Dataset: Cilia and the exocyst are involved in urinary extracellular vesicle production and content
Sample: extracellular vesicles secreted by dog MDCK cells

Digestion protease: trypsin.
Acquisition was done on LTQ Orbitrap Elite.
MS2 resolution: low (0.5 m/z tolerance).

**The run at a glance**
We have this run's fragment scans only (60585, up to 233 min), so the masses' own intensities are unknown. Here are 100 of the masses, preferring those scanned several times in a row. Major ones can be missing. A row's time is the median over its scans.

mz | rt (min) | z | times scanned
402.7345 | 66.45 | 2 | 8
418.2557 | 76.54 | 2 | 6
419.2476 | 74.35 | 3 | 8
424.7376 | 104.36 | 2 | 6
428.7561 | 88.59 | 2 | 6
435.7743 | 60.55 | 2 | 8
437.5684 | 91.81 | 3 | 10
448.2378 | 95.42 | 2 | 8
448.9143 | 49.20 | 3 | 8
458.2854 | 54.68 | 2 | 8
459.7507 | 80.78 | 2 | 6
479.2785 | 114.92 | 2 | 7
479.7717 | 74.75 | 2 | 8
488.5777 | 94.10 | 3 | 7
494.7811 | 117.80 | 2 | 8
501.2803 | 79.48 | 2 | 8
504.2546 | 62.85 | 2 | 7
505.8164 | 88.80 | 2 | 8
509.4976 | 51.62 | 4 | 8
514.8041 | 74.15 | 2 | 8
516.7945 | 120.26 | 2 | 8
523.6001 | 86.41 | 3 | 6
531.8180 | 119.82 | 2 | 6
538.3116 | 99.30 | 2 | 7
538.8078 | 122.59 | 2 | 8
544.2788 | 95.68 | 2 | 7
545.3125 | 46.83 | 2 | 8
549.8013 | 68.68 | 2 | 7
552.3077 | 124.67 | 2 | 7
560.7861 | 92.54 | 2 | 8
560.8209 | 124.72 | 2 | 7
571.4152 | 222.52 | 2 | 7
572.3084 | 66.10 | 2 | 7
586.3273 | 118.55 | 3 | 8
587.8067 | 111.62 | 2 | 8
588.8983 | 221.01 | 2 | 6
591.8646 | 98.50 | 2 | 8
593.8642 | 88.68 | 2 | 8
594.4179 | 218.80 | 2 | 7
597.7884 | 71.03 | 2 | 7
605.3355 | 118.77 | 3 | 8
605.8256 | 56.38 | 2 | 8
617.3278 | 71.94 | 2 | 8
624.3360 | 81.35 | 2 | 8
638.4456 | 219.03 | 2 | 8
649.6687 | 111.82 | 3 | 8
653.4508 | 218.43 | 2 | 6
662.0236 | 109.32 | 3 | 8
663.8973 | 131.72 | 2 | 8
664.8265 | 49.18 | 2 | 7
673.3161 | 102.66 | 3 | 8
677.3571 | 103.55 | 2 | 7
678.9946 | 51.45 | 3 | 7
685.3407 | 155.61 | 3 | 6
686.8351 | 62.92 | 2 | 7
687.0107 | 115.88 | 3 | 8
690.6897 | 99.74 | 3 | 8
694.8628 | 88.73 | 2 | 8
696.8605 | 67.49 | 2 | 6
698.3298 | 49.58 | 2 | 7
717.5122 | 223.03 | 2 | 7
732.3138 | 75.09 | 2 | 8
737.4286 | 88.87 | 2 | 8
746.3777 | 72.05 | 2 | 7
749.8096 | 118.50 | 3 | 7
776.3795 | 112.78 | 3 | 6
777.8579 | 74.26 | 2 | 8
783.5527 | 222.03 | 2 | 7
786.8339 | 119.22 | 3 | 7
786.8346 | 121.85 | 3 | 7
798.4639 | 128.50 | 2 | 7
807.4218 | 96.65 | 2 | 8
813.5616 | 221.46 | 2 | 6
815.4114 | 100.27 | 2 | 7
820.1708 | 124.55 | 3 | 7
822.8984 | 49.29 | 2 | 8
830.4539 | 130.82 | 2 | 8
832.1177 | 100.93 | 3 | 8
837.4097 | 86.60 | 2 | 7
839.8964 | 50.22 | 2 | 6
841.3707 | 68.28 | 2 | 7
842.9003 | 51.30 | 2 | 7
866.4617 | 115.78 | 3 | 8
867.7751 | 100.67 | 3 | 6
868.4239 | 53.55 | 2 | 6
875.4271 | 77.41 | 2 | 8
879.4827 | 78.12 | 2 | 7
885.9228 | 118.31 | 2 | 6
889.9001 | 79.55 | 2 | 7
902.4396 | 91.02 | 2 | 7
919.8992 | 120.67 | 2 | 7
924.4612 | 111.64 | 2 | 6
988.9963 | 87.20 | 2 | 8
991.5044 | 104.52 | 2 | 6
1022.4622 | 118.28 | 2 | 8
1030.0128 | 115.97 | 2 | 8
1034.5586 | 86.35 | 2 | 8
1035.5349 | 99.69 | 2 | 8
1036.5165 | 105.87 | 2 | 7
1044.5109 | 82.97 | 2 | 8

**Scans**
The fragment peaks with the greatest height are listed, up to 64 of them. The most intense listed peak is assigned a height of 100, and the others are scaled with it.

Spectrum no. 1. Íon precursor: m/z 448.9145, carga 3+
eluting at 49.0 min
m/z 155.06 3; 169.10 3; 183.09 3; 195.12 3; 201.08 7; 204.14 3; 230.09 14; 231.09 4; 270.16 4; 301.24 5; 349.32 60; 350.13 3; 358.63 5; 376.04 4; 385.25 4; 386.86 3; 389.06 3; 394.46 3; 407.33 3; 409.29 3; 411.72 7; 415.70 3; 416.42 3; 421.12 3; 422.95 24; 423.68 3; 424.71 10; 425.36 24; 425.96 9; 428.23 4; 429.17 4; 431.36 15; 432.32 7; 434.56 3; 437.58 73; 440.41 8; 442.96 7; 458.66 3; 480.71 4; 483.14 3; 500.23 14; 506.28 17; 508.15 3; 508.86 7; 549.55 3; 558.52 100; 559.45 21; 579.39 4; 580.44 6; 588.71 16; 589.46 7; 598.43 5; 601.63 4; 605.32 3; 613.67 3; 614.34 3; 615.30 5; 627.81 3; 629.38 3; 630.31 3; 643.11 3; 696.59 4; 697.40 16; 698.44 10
Peptide call: HFSKTNELLQK
Assignment confidence: fair, 80%
Could also be: none
Protein: Uracil-DNA glycosylase (UNG, A0A8C0TIU5), if the peptide is right
Explained peaks: b6-H2O++ at 349.32, b7++ at 422.95, b4 at 500.23, y5 at 630.31, b6-H2O at 697.40

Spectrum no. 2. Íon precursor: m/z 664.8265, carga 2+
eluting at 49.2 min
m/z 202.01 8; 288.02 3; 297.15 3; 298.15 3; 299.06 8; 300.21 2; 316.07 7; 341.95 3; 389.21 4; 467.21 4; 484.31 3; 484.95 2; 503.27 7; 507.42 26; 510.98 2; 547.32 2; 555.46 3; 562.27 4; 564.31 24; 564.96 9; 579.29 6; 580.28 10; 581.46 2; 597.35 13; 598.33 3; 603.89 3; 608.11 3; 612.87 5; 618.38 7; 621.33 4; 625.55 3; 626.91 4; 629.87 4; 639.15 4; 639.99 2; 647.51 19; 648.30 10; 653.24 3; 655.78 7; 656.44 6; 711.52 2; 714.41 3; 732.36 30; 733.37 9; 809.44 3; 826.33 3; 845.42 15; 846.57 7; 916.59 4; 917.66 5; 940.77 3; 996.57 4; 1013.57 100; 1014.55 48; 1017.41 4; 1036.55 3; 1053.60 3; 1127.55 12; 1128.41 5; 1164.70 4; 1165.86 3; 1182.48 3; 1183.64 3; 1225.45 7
Peptide call: NSNPALNDNLEK
Assignment confidence: firm, 99%
Could also be: none
Protein: Chloride intracellular channel protein (LOC119870527, A0A8C0M4F4)
Explained peaks: b2 at 202.01, b3-H2O at 298.15, b3-NH3 at 299.06, b3 at 316.07, y3 at 389.21, b5-NH3 at 467.21, b5 at 484.31, y4 at 503.27, y9++ at 507.42, y10++ at 564.31, b6-H2O at 579.29, b6-NH3 at 580.28, b6-NH3 isotope at 581.46, b6 at 597.35, b6 isotope at 598.33, y5 at 618.38, precursor-H2O++ at 655.78, y6-H2O at 714.41, y6 at 732.36, y6 isotope at 733.37, b8 at 826.33, y7 at 845.42, y7 isotope at 846.57, y8 at 916.59, y9-NH3 at 996.57, y9 at 1013.57, y9 isotope at 1014.55, b10-NH3 at 1036.55, b10 at 1053.60, y10 at 1127.55, y10 isotope at 1128.41, b11 at 1182.48, b11 isotope at 1183.64

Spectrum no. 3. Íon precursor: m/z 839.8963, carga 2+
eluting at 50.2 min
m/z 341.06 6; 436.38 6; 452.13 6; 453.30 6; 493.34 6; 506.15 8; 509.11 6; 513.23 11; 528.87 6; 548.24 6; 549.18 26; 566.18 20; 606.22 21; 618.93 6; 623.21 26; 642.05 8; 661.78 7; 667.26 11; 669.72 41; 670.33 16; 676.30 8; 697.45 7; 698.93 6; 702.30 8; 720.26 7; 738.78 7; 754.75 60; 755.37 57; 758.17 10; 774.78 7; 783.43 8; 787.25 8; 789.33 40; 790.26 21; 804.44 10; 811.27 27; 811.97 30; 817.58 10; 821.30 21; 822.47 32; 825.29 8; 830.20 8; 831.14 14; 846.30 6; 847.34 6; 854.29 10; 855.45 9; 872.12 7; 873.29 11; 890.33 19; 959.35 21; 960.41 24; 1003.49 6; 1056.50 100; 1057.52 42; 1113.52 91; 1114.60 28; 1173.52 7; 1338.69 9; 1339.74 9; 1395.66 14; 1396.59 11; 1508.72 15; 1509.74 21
Peptide call: GP(ox)P(ox)GPQGPP(ox)GP(ox)P(ox)GPSFR
Assignment confidence: fair, 75%
Could also be: none
Protein: Collagen alpha-1(XVIII) chain (A0A8C0MMP1), if the peptide is right
Explained peaks: b4 at 341.06, y4 at 506.15, y10++ at 528.87, b6-H2O at 548.24, b6-NH3 at 549.18, b6 at 566.18, b7-NH3 at 606.22, b7 at 623.21, y13++ at 669.72, y6 at 676.30, b8-H2O at 702.30, b8 at 720.26, y15++ at 754.75, y7 at 789.33, y7 isotope at 790.26, y16++ at 811.27, precursor-H2O++ at 831.14, y8 at 846.30, b10-NH3 at 873.29, b10 at 890.33, y9 at 959.35, b11 at 1003.49, y10 at 1056.50, y10 isotope at 1057.52, y11 at 1113.52, y11 isotope at 1114.60, b13 at 1173.52, y13 at 1338.69, y13 isotope at 1339.74, y14 at 1395.66, y14 isotope at 1396.59, y15 at 1508.72

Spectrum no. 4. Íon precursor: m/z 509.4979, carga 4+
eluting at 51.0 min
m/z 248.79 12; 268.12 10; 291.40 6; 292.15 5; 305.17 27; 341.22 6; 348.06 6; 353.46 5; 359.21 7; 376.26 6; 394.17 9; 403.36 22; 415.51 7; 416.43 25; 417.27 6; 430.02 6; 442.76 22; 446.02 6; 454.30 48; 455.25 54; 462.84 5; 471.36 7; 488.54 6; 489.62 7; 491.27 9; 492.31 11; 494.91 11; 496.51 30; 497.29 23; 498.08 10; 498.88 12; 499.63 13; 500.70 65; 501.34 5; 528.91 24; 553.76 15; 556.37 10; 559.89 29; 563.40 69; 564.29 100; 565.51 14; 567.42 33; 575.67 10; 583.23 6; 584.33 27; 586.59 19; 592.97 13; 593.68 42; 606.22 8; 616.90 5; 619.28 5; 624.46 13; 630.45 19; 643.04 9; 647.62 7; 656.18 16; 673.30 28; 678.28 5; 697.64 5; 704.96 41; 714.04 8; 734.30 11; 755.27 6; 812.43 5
Peptide call: (cam)-QQTQHAVEGDC(cam)DIHVLK
Assignment confidence: fair, 70%
Could also be: QQTQH(cam)AVEGDC(cam)DIHVLK (speculative, 15%)
Protein: Alpha-2-HS-glycoprotein (AHSG, P12763, Bos taurus), a common contaminant, if the peptide is right
Explained peaks for the first candidate: y4++ at 248.79, y5++ at 305.17, y3 at 359.21, b6++ at 376.26, y7++ at 442.76, y4 at 496.51, y8++ at 500.70, y9++ at 528.91, b10-H2O++ at 567.42, y10++ at 593.68, y11++ at 643.04, b11++ at 656.18, y12++ at 678.28, b12-H2O++ at 704.96, b12++ at 714.04, b6-NH3 at 734.30

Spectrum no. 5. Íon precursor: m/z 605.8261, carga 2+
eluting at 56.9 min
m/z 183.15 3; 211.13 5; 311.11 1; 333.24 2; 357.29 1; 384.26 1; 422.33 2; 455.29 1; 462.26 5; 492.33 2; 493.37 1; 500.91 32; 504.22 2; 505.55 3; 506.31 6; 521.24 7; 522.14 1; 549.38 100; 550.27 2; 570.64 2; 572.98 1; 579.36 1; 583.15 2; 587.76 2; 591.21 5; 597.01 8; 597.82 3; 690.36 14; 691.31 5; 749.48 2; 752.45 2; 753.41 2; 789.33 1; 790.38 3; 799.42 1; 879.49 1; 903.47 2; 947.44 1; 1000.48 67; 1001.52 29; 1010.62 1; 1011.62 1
Peptide call: LPPNVVEESAR
Assignment confidence: firm, 99%
Could also be: none
Protein: Alpha-2-macroglobulin (A2M, Q7SIH1, Bos taurus), a common contaminant
Explained peaks: a2 at 183.15, b2 at 211.13, y3 at 333.24, y4 at 462.26, y9++ at 500.91, b5 at 521.24, b5 isotope at 522.14, y10++ at 549.38, y5 at 591.21, precursor-H2O++ at 597.01, y6 at 690.36, y6 isotope at 691.31, b7 at 749.48, y9 at 1000.48, y9 isotope at 1001.52

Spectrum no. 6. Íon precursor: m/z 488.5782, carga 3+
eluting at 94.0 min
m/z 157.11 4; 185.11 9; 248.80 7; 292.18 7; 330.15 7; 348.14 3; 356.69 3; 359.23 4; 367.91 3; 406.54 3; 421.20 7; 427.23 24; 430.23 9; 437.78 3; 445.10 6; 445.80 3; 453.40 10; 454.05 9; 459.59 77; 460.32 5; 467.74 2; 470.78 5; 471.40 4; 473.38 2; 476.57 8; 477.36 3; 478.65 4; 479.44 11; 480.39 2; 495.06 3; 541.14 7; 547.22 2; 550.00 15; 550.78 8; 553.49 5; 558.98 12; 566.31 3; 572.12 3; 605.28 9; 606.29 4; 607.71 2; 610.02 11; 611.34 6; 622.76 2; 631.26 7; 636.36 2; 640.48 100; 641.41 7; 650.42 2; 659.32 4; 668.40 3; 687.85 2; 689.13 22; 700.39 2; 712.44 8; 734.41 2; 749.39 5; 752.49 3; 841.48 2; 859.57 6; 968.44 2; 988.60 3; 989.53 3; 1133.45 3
Peptide call: SPYQEFTDHLVK
Assignment confidence: firm, 99%
Could also be: none
Protein: Small ribosomal subunit protein uS5 (A0A8C0QN19)
Explained peaks: a2 at 157.11, b2 at 185.11, y4++ at 248.80, b3-H2O at 330.15, b3 at 348.14, y6++ at 356.69, y3 at 359.23, b7++ at 427.23, y7++ at 430.23, y11+++ at 459.59, y9-H2O++ at 550.00, y9++ at 558.98, b5 at 605.28, b5 isotope at 606.29, b10++ at 610.02, y5 at 611.34, y10++ at 640.48, b11++ at 659.32, y11++ at 689.13, y6 at 712.44, b6 at 752.49, y7-H2O at 841.48, y7 at 859.57, b8 at 968.44, y8 at 988.60

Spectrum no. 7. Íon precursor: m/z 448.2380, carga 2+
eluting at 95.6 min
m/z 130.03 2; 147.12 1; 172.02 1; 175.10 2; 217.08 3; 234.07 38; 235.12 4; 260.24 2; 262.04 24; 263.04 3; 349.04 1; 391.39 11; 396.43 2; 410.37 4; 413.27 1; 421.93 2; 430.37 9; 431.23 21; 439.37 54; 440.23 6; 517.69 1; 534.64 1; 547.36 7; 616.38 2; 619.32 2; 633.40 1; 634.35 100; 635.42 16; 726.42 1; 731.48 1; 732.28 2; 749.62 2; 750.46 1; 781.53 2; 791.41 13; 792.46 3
Peptide call: NFSTWLK
Assignment confidence: firm, 99%
Could also be: none
Protein: Moesin (MSN, A0A8C0NFX2)
Explained peaks: a2 at 234.07, y2 at 260.24, b2 at 262.04, y6++ at 391.39, precursor-H2O++ at 439.37, y4 at 547.36, y5 at 634.35, y5 isotope at 635.42, b6 at 749.62, b6 isotope at 750.46, y6 at 781.53

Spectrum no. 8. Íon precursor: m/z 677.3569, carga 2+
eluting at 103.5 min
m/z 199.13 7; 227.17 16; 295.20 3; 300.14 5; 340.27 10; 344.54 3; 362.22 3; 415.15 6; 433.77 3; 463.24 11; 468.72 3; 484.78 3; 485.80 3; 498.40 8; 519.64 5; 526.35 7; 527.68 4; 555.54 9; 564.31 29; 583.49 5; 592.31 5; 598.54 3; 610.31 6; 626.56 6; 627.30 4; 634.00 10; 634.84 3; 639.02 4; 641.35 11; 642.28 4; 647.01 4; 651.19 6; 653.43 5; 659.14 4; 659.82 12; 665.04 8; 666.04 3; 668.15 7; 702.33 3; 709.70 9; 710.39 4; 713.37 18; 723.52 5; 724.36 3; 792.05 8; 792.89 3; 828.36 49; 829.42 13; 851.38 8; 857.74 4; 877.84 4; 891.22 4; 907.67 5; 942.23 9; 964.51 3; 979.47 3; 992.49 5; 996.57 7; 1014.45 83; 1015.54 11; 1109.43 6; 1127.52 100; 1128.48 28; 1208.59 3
Peptide call: LIIWDSYTTNK
Assignment confidence: firm, 99%
Could also be: none
Protein: Guanine nucleotide-binding protein G(I)/G(S)/G(T) subunit beta-1 (GNB1, P62872)
Explained peaks: a2 at 199.13, b2 at 227.17, b3 at 340.27, y3 at 362.22, y4 at 463.24, a4 at 498.40, b4 at 526.35, y9-H2O++ at 555.54, y9++ at 564.31, b5 at 641.35, b5 isotope at 642.28, b6-H2O at 710.39, y6 at 713.37, y7 at 828.36, y7 isotope at 829.42, a8 at 964.51, b8 at 992.49, y8 at 1014.45, y8 isotope at 1015.54, y9-H2O at 1109.43, y9 at 1127.52, y9 isotope at 1128.48

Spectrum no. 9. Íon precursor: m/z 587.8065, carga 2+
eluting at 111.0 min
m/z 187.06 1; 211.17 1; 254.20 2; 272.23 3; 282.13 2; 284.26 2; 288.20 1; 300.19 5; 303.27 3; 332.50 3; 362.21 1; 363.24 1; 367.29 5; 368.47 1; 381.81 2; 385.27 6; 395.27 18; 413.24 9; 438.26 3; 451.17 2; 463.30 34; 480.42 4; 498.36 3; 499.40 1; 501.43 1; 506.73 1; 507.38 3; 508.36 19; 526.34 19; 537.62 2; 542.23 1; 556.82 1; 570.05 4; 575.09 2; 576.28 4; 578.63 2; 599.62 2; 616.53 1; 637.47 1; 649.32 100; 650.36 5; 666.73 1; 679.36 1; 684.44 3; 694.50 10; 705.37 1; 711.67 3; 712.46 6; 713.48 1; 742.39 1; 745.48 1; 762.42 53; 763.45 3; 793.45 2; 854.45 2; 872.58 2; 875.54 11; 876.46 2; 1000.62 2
Peptide call: EGLLLWC(cam)QR
Assignment confidence: firm, 99%
Could also be: none
Protein: Actinin alpha 4 (ACTN4, A0A8C0N644)
Explained peaks: a3 at 272.23, b3-H2O at 282.13, b3 at 300.19, y2 at 303.27, a4 at 385.27, b4-H2O at 395.27, b4 at 413.24, y6++ at 438.26, y3 at 463.30, a5 at 498.36, b5-H2O at 508.36, b5 at 526.34, y4 at 649.32, y4 isotope at 650.36, a6 at 684.44, b6-H2O at 694.50, b6 at 712.46, b6 isotope at 713.48, y5 at 762.42, y5 isotope at 763.45, y6 at 875.54, y6 isotope at 876.46

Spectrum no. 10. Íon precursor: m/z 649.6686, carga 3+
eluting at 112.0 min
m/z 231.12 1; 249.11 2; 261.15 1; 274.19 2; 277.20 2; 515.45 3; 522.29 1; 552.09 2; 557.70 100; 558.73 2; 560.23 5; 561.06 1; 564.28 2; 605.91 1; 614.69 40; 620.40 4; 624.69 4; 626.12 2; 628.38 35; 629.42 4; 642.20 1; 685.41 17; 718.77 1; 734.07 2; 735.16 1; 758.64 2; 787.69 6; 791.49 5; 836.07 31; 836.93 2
Peptide call: EFPGFLENQKDPLAVDK
Assignment confidence: good, 90%
Could also be: none
Protein: Protein S100-A10 (S100A10, A0A8C0MWD1)
Explained peaks: a2 at 249.11, y15+++ at 557.70, b5-H2O at 560.23, b5-H2O isotope at 561.06, y11++ at 628.38, y12++ at 685.41, b13++ at 758.64, y14++ at 787.69, y15++ at 836.07

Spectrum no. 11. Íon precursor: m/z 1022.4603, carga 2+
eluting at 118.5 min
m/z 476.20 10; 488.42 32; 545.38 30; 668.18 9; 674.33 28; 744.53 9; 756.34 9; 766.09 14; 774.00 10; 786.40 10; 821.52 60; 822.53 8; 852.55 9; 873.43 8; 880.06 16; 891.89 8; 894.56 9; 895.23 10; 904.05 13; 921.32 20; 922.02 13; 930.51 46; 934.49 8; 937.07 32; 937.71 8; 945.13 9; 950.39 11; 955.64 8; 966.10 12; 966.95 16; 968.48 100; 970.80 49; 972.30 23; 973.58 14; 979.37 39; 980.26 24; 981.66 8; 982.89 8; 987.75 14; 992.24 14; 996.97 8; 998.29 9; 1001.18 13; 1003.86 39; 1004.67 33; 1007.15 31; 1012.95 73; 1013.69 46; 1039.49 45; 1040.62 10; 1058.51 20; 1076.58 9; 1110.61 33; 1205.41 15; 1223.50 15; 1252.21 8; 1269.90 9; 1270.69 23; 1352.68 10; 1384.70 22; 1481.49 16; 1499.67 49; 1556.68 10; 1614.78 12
Peptide call: LATGSDDNC(cam)AAFFEGPPFK
Assignment confidence: firm, 99%
Could also be: none
Protein: WD repeat-containing protein 1 (A0A8C0SLU8)
Explained peaks: y4 at 488.42, y5 or b6 at 545.38, y6 at 674.33, b8-H2O at 756.34, y7 at 821.52, y7 isotope at 822.53, y16++ at 880.06, y17++ at 930.51, b9 at 934.49, y18++ at 966.10, y8 at 968.48, precursor-H2O++ at 1013.69, y9 at 1039.49, y9 isotope at 1040.62, b11-H2O at 1058.51, b11 at 1076.58, y10 at 1110.61, b12 at 1223.50, y11 at 1270.69, b13-H2O at 1352.68, y12 at 1384.70, y13 at 1499.67, b15 at 1556.68, y14 at 1614.78

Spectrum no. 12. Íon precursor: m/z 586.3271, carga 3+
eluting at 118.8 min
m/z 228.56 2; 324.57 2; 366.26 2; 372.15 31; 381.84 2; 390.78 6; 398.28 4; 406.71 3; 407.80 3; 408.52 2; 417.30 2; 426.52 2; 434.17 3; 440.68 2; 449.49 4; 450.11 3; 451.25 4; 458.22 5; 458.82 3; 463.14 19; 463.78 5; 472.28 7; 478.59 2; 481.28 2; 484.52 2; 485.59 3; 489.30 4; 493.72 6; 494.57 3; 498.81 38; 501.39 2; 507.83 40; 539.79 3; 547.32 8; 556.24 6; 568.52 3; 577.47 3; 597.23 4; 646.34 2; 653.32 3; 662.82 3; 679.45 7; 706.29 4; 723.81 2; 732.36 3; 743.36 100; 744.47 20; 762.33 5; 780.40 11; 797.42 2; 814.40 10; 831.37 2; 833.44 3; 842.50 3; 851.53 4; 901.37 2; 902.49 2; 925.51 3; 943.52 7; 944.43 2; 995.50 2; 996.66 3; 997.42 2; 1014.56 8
Peptide call: IHFPLATYAPVISAEK
Assignment confidence: firm, 99%
Could also be: none
Protein: Tubulin alpha chain (LOC119866377, A0A8C0NXM2)
Explained peaks: y7++ at 372.15, b7++ at 390.78, b3 at 398.28, y8++ at 407.80, y4 at 434.17, b8-H2O++ at 463.14, b8++ at 472.28, y9++ at 489.30, b9-H2O++ at 498.81, b9++ at 507.83, y10++ at 539.79, y5 at 547.32, y6 at 646.34, b6 at 679.45, y7 at 743.36, y7 isotope at 744.47, b7 at 780.40, y8 at 814.40, b8-H2O at 925.51, b8 at 943.52, b8 isotope at 944.43, b9 at 1014.56

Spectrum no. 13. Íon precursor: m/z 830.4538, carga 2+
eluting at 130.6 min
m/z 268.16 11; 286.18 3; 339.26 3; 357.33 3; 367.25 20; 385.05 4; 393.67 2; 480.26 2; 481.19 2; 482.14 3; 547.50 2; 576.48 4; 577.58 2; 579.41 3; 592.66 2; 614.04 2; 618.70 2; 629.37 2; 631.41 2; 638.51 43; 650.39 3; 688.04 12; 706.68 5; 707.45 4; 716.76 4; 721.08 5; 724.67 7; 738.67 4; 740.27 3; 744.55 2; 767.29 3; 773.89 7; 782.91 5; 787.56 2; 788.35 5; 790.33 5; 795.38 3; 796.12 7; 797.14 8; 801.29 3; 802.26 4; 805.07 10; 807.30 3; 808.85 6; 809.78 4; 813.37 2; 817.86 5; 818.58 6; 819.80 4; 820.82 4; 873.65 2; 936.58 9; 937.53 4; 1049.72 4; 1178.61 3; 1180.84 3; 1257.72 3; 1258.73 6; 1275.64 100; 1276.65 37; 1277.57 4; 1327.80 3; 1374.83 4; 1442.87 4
Peptide call: ALTVPELTQQVFDAK
Assignment confidence: firm, 99%
Could also be: none
Protein: Tubulin beta chain (TUBB, A0A8I3MY05)
Explained peaks: b3-H2O at 268.16, b3 at 286.18, a4 at 357.33, b4-H2O at 367.25, y4 at 480.26, y5 at 579.41, y11++ at 638.51, y12++ at 688.04, y7-NH3 at 818.58, y8 at 936.58, y8 isotope at 937.53, y9 at 1049.72, y10 at 1178.61, b11 at 1180.84, y11-H2O at 1257.72, y11-NH3 at 1258.73, y11 at 1275.64, y11 isotope at 1276.65, b12 at 1327.80, y12 at 1374.83, b13 at 1442.87

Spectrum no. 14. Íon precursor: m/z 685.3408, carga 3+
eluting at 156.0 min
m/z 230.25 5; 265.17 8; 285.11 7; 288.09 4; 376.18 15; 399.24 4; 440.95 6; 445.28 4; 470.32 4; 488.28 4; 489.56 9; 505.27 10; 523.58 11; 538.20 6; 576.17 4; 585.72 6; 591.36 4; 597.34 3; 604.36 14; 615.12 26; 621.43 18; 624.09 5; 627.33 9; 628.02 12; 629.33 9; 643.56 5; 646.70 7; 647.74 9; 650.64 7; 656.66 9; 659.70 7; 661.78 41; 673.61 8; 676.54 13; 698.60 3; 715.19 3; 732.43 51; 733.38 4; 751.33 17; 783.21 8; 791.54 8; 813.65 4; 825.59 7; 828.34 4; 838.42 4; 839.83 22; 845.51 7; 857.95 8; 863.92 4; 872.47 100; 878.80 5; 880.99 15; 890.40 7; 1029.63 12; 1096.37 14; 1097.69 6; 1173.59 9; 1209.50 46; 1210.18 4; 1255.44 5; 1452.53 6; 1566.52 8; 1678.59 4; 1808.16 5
Peptide call: FYPEDVSEELIQDITQK
Assignment confidence: firm, 99%
Could also be: none
Protein: Ezrin (EZR, A0A8C0NG72)
Explained peaks: y3 at 376.18, y5 at 604.36, b11++ at 661.78, y6 at 732.43, b6 at 751.33, b13++ at 783.21, b7 at 838.42, b14++ at 839.83, y7 at 845.51, y15++ at 872.47, b15++ at 890.40, b9 at 1096.37, b10 at 1209.50

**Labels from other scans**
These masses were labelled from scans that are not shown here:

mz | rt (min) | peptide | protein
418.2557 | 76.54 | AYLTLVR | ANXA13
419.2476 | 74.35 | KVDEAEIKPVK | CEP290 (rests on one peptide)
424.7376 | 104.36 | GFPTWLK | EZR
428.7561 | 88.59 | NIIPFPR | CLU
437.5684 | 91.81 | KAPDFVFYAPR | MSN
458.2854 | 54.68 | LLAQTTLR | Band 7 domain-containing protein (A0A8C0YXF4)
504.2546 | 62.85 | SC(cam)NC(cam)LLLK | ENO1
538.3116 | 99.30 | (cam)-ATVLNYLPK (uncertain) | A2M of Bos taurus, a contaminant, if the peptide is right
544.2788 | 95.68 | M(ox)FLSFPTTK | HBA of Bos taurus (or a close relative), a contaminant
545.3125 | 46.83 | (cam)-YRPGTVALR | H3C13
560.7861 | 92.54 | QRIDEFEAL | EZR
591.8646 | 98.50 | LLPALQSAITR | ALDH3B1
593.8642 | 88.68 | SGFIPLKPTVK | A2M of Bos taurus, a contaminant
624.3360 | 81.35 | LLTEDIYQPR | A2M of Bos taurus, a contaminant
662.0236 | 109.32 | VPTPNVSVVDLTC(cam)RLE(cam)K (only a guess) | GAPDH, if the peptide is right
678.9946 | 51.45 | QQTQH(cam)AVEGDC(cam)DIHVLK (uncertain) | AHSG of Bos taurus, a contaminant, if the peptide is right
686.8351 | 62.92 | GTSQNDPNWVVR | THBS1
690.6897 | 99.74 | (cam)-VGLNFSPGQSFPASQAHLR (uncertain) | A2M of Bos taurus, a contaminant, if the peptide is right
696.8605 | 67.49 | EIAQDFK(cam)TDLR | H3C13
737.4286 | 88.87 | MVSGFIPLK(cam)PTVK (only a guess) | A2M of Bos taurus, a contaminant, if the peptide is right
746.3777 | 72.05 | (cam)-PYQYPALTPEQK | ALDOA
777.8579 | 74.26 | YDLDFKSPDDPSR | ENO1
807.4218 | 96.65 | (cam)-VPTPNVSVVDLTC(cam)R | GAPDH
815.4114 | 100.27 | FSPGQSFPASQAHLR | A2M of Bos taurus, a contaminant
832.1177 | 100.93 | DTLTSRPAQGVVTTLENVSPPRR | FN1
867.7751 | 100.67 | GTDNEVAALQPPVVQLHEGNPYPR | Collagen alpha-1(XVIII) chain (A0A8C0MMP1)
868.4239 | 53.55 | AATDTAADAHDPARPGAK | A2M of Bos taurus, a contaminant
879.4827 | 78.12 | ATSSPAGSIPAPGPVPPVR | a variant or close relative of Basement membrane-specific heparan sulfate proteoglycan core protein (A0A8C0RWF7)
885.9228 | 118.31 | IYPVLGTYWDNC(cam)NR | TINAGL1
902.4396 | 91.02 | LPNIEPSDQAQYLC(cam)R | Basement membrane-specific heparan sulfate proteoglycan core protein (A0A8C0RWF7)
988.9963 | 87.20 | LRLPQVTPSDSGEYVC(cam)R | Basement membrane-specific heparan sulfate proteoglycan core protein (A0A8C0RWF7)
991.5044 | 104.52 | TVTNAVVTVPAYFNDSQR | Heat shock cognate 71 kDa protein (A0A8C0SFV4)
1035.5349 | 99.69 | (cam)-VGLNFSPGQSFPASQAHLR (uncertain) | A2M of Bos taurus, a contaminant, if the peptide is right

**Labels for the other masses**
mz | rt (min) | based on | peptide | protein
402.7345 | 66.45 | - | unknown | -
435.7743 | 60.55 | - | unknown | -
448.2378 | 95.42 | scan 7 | NFSTWLK | MSN
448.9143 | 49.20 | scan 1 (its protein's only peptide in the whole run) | HFSKTNELLQK (uncertain) | UNG, if the peptide is right (rests on one peptide)
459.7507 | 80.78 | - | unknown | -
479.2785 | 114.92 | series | likely a PEG-type polymer or detergent, in a series with steps of C2H4O | -
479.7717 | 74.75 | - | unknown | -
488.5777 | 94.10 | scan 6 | SPYQEFTDHLVK | Small ribosomal subunit protein uS5 (A0A8C0QN19)
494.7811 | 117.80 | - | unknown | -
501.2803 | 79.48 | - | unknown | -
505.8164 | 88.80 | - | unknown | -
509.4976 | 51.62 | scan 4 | (cam)-QQTQHAVEGDC(cam)DIHVLK (uncertain) | AHSG of Bos taurus, a contaminant, if the peptide is right
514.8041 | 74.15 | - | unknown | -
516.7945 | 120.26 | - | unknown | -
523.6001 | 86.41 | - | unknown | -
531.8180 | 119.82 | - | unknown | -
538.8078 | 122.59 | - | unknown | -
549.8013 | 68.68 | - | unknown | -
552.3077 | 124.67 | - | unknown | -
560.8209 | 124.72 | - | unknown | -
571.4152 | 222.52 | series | likely a PEG-type polymer or detergent, in a series with steps of C2H4O | -
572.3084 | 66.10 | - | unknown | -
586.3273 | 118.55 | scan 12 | IHFPLATYAPVISAEK | Tubulin alpha chain (A0A8C0NXM2)
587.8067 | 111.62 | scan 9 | EGLLLWC(cam)QR | ACTN4
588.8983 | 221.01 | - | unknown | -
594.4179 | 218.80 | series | likely a PEG-type polymer or detergent, in a series with steps of C2H4O | -
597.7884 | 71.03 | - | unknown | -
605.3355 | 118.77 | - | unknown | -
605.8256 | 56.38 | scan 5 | LPPNVVEESAR | A2M of Bos taurus, a contaminant
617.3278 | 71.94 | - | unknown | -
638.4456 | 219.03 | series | likely a PEG-type polymer or detergent, in a series with steps of C2H4O | -
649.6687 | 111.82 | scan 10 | EFPGFLENQKDPLAVDK | S100A10
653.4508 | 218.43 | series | likely a PEG-type polymer or detergent, in a series with steps of C2H4O | -
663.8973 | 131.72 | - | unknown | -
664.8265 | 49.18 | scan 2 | NSNPALNDNLEK | Chloride intracellular channel protein (A0A8C0M4F4)
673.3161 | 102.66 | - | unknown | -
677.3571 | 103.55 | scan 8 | LIIWDSYTTNK | GNB1
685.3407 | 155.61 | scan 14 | FYPEDVSEELIQDITQK | EZR
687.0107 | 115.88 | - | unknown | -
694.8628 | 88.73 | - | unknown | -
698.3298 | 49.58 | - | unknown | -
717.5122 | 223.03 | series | likely a PEG-type polymer or detergent, in a series with steps of C2H4O | -
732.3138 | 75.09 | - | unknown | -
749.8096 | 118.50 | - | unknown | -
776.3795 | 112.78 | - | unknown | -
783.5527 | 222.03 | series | likely a PEG-type polymer or detergent, in a series with steps of C2H4O | -
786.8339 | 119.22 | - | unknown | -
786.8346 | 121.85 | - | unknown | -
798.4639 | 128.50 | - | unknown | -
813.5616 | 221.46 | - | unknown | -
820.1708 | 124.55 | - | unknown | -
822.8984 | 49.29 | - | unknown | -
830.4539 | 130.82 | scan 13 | ALTVPELTQQVFDAK | TUBB
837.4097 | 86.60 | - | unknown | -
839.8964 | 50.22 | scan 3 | GP(ox)P(ox)GPQGPP(ox)GP(ox)P(ox)GPSFR (uncertain) | Collagen alpha-1(XVIII) chain (A0A8C0MMP1), if the peptide is right
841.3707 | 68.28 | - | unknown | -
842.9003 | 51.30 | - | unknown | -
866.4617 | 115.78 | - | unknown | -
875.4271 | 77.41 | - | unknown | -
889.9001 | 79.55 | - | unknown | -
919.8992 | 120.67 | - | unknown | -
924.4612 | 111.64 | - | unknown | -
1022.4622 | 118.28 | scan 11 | LATGSDDNC(cam)AAFFEGPPFK | WD repeat-containing protein 1 (A0A8C0SLU8)
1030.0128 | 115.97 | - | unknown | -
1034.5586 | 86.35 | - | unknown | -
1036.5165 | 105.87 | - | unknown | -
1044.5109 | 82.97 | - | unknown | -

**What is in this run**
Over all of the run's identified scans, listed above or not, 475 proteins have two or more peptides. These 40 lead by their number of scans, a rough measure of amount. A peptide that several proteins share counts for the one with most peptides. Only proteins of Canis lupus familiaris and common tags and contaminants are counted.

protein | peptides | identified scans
Alpha-2-macroglobulin (A2M, Q7SIH1, Bos taurus), a common contaminant | 79 | 729
Basement membrane-specific heparan sulfate proteoglycan core protein (A0A8C0RWF7) | 98 | 410
Actin, cytoplasmic 1 (ACTB, O18840) | 46 | 248
Na(+)/H(+) exchange regulatory cofactor NHE-RF (NHERF1, A0A8P0SA85) | 45 | 235
Albumin (ALB, P02769, Bos taurus), a common contaminant | 45 | 223
Fibronectin (FN1, Q28275) | 51 | 212
Myosin-9 (MYH9, Q258K2) | 62 | 193
Agrin (AGRN, A0A8C0RWB1) | 49 | 192
Annexin A2 (ANXA2, Q6TEQ7) | 37 | 171
Moesin (MSN, A0A8C0NFX2) | 36 | 163
Histone H4 (LOC119867697, A0A8C0TQ44) | 22 | 133
Heat shock cognate 71 kDa protein (LOC119873859, A0A8C0SFV4) | 25 | 115
Histone H2B (A0A8C0TVM6) | 31 | 111
Filamin B (FLNB, A0A8C0PEU4) | 47 | 105
Thrombospondin-1 (THBS1, A0A8I3PPU8) | 28 | 102
Annexin (A0A8C0Q5K3) | 20 | 101
Serotransferrin (TF, Q29443, Bos taurus), a common contaminant | 30 | 98
Clusterin (CLU, P25473) | 19 | 98
Galectin-3 (LGALS3, P38486) | 14 | 97
Actinin alpha 4 (ACTN4, A0A8C0N644) | 29 | 90
Programmed cell death 6-interacting protein (PDCD6IP, A0A8C0PIN7) | 26 | 84
Tropomyosin 3 (TPM3, A0A8I3NRI7) | 27 | 78
Tubulin alpha chain (LOC119866377, A0A8C0NXM2) | 13 | 77
Syndecan binding protein (LOC119877302, A0A8C0NXG4) | 18 | 76
Unconventional myosin-Ib (MYO1B, A0A8C0YZX8) | 26 | 75
Filamin A (FLNA, A0A8C0TBZ3) | 32 | 73
Galectin-3-binding protein (CANT1, A0A8C0RWJ2) | 18 | 62
Keratin, type II cytoskeletal 1 (KRT1, P04264, Homo sapiens), a common contaminant | 18 | 61
Cofilin 1 (CFL1, A0A8C0RK39) | 10 | 61
Collagen alpha-1(XVIII) chain (A0A8C0MMP1) | 16 | 60
Ezrin (EZR, A0A8C0NG72) | 15 | 57
Annexin A13 (ANXA13, Q29471) | 12 | 57
AHNAK nucleoprotein (AHNAK, A0A8C0MJ24) | 27 | 56
Histone H2A (H2AC19, A0A8I3NGV0) | 12 | 56
Alpha-2-HS-glycoprotein (AHSG, P12763, Bos taurus), a common contaminant | 8 | 54
Tubulin beta chain (TUBB, A0A8I3MY05) | 18 | 53
Chloride intracellular channel protein (LOC119870527, A0A8C0M4F4) | 14 | 53
Solute carrier family 29 member 1 (Augustine blood group) (A0A8C0S8X9) | 19 | 51
Hemoglobin fetal subunit beta (P02081, Bos taurus), a common contaminant | 16 | 51
aldehyde dehydrogenase [NAD(P)(+)] (ALDH3B1, A0A8I3N6Z5) | 11 | 47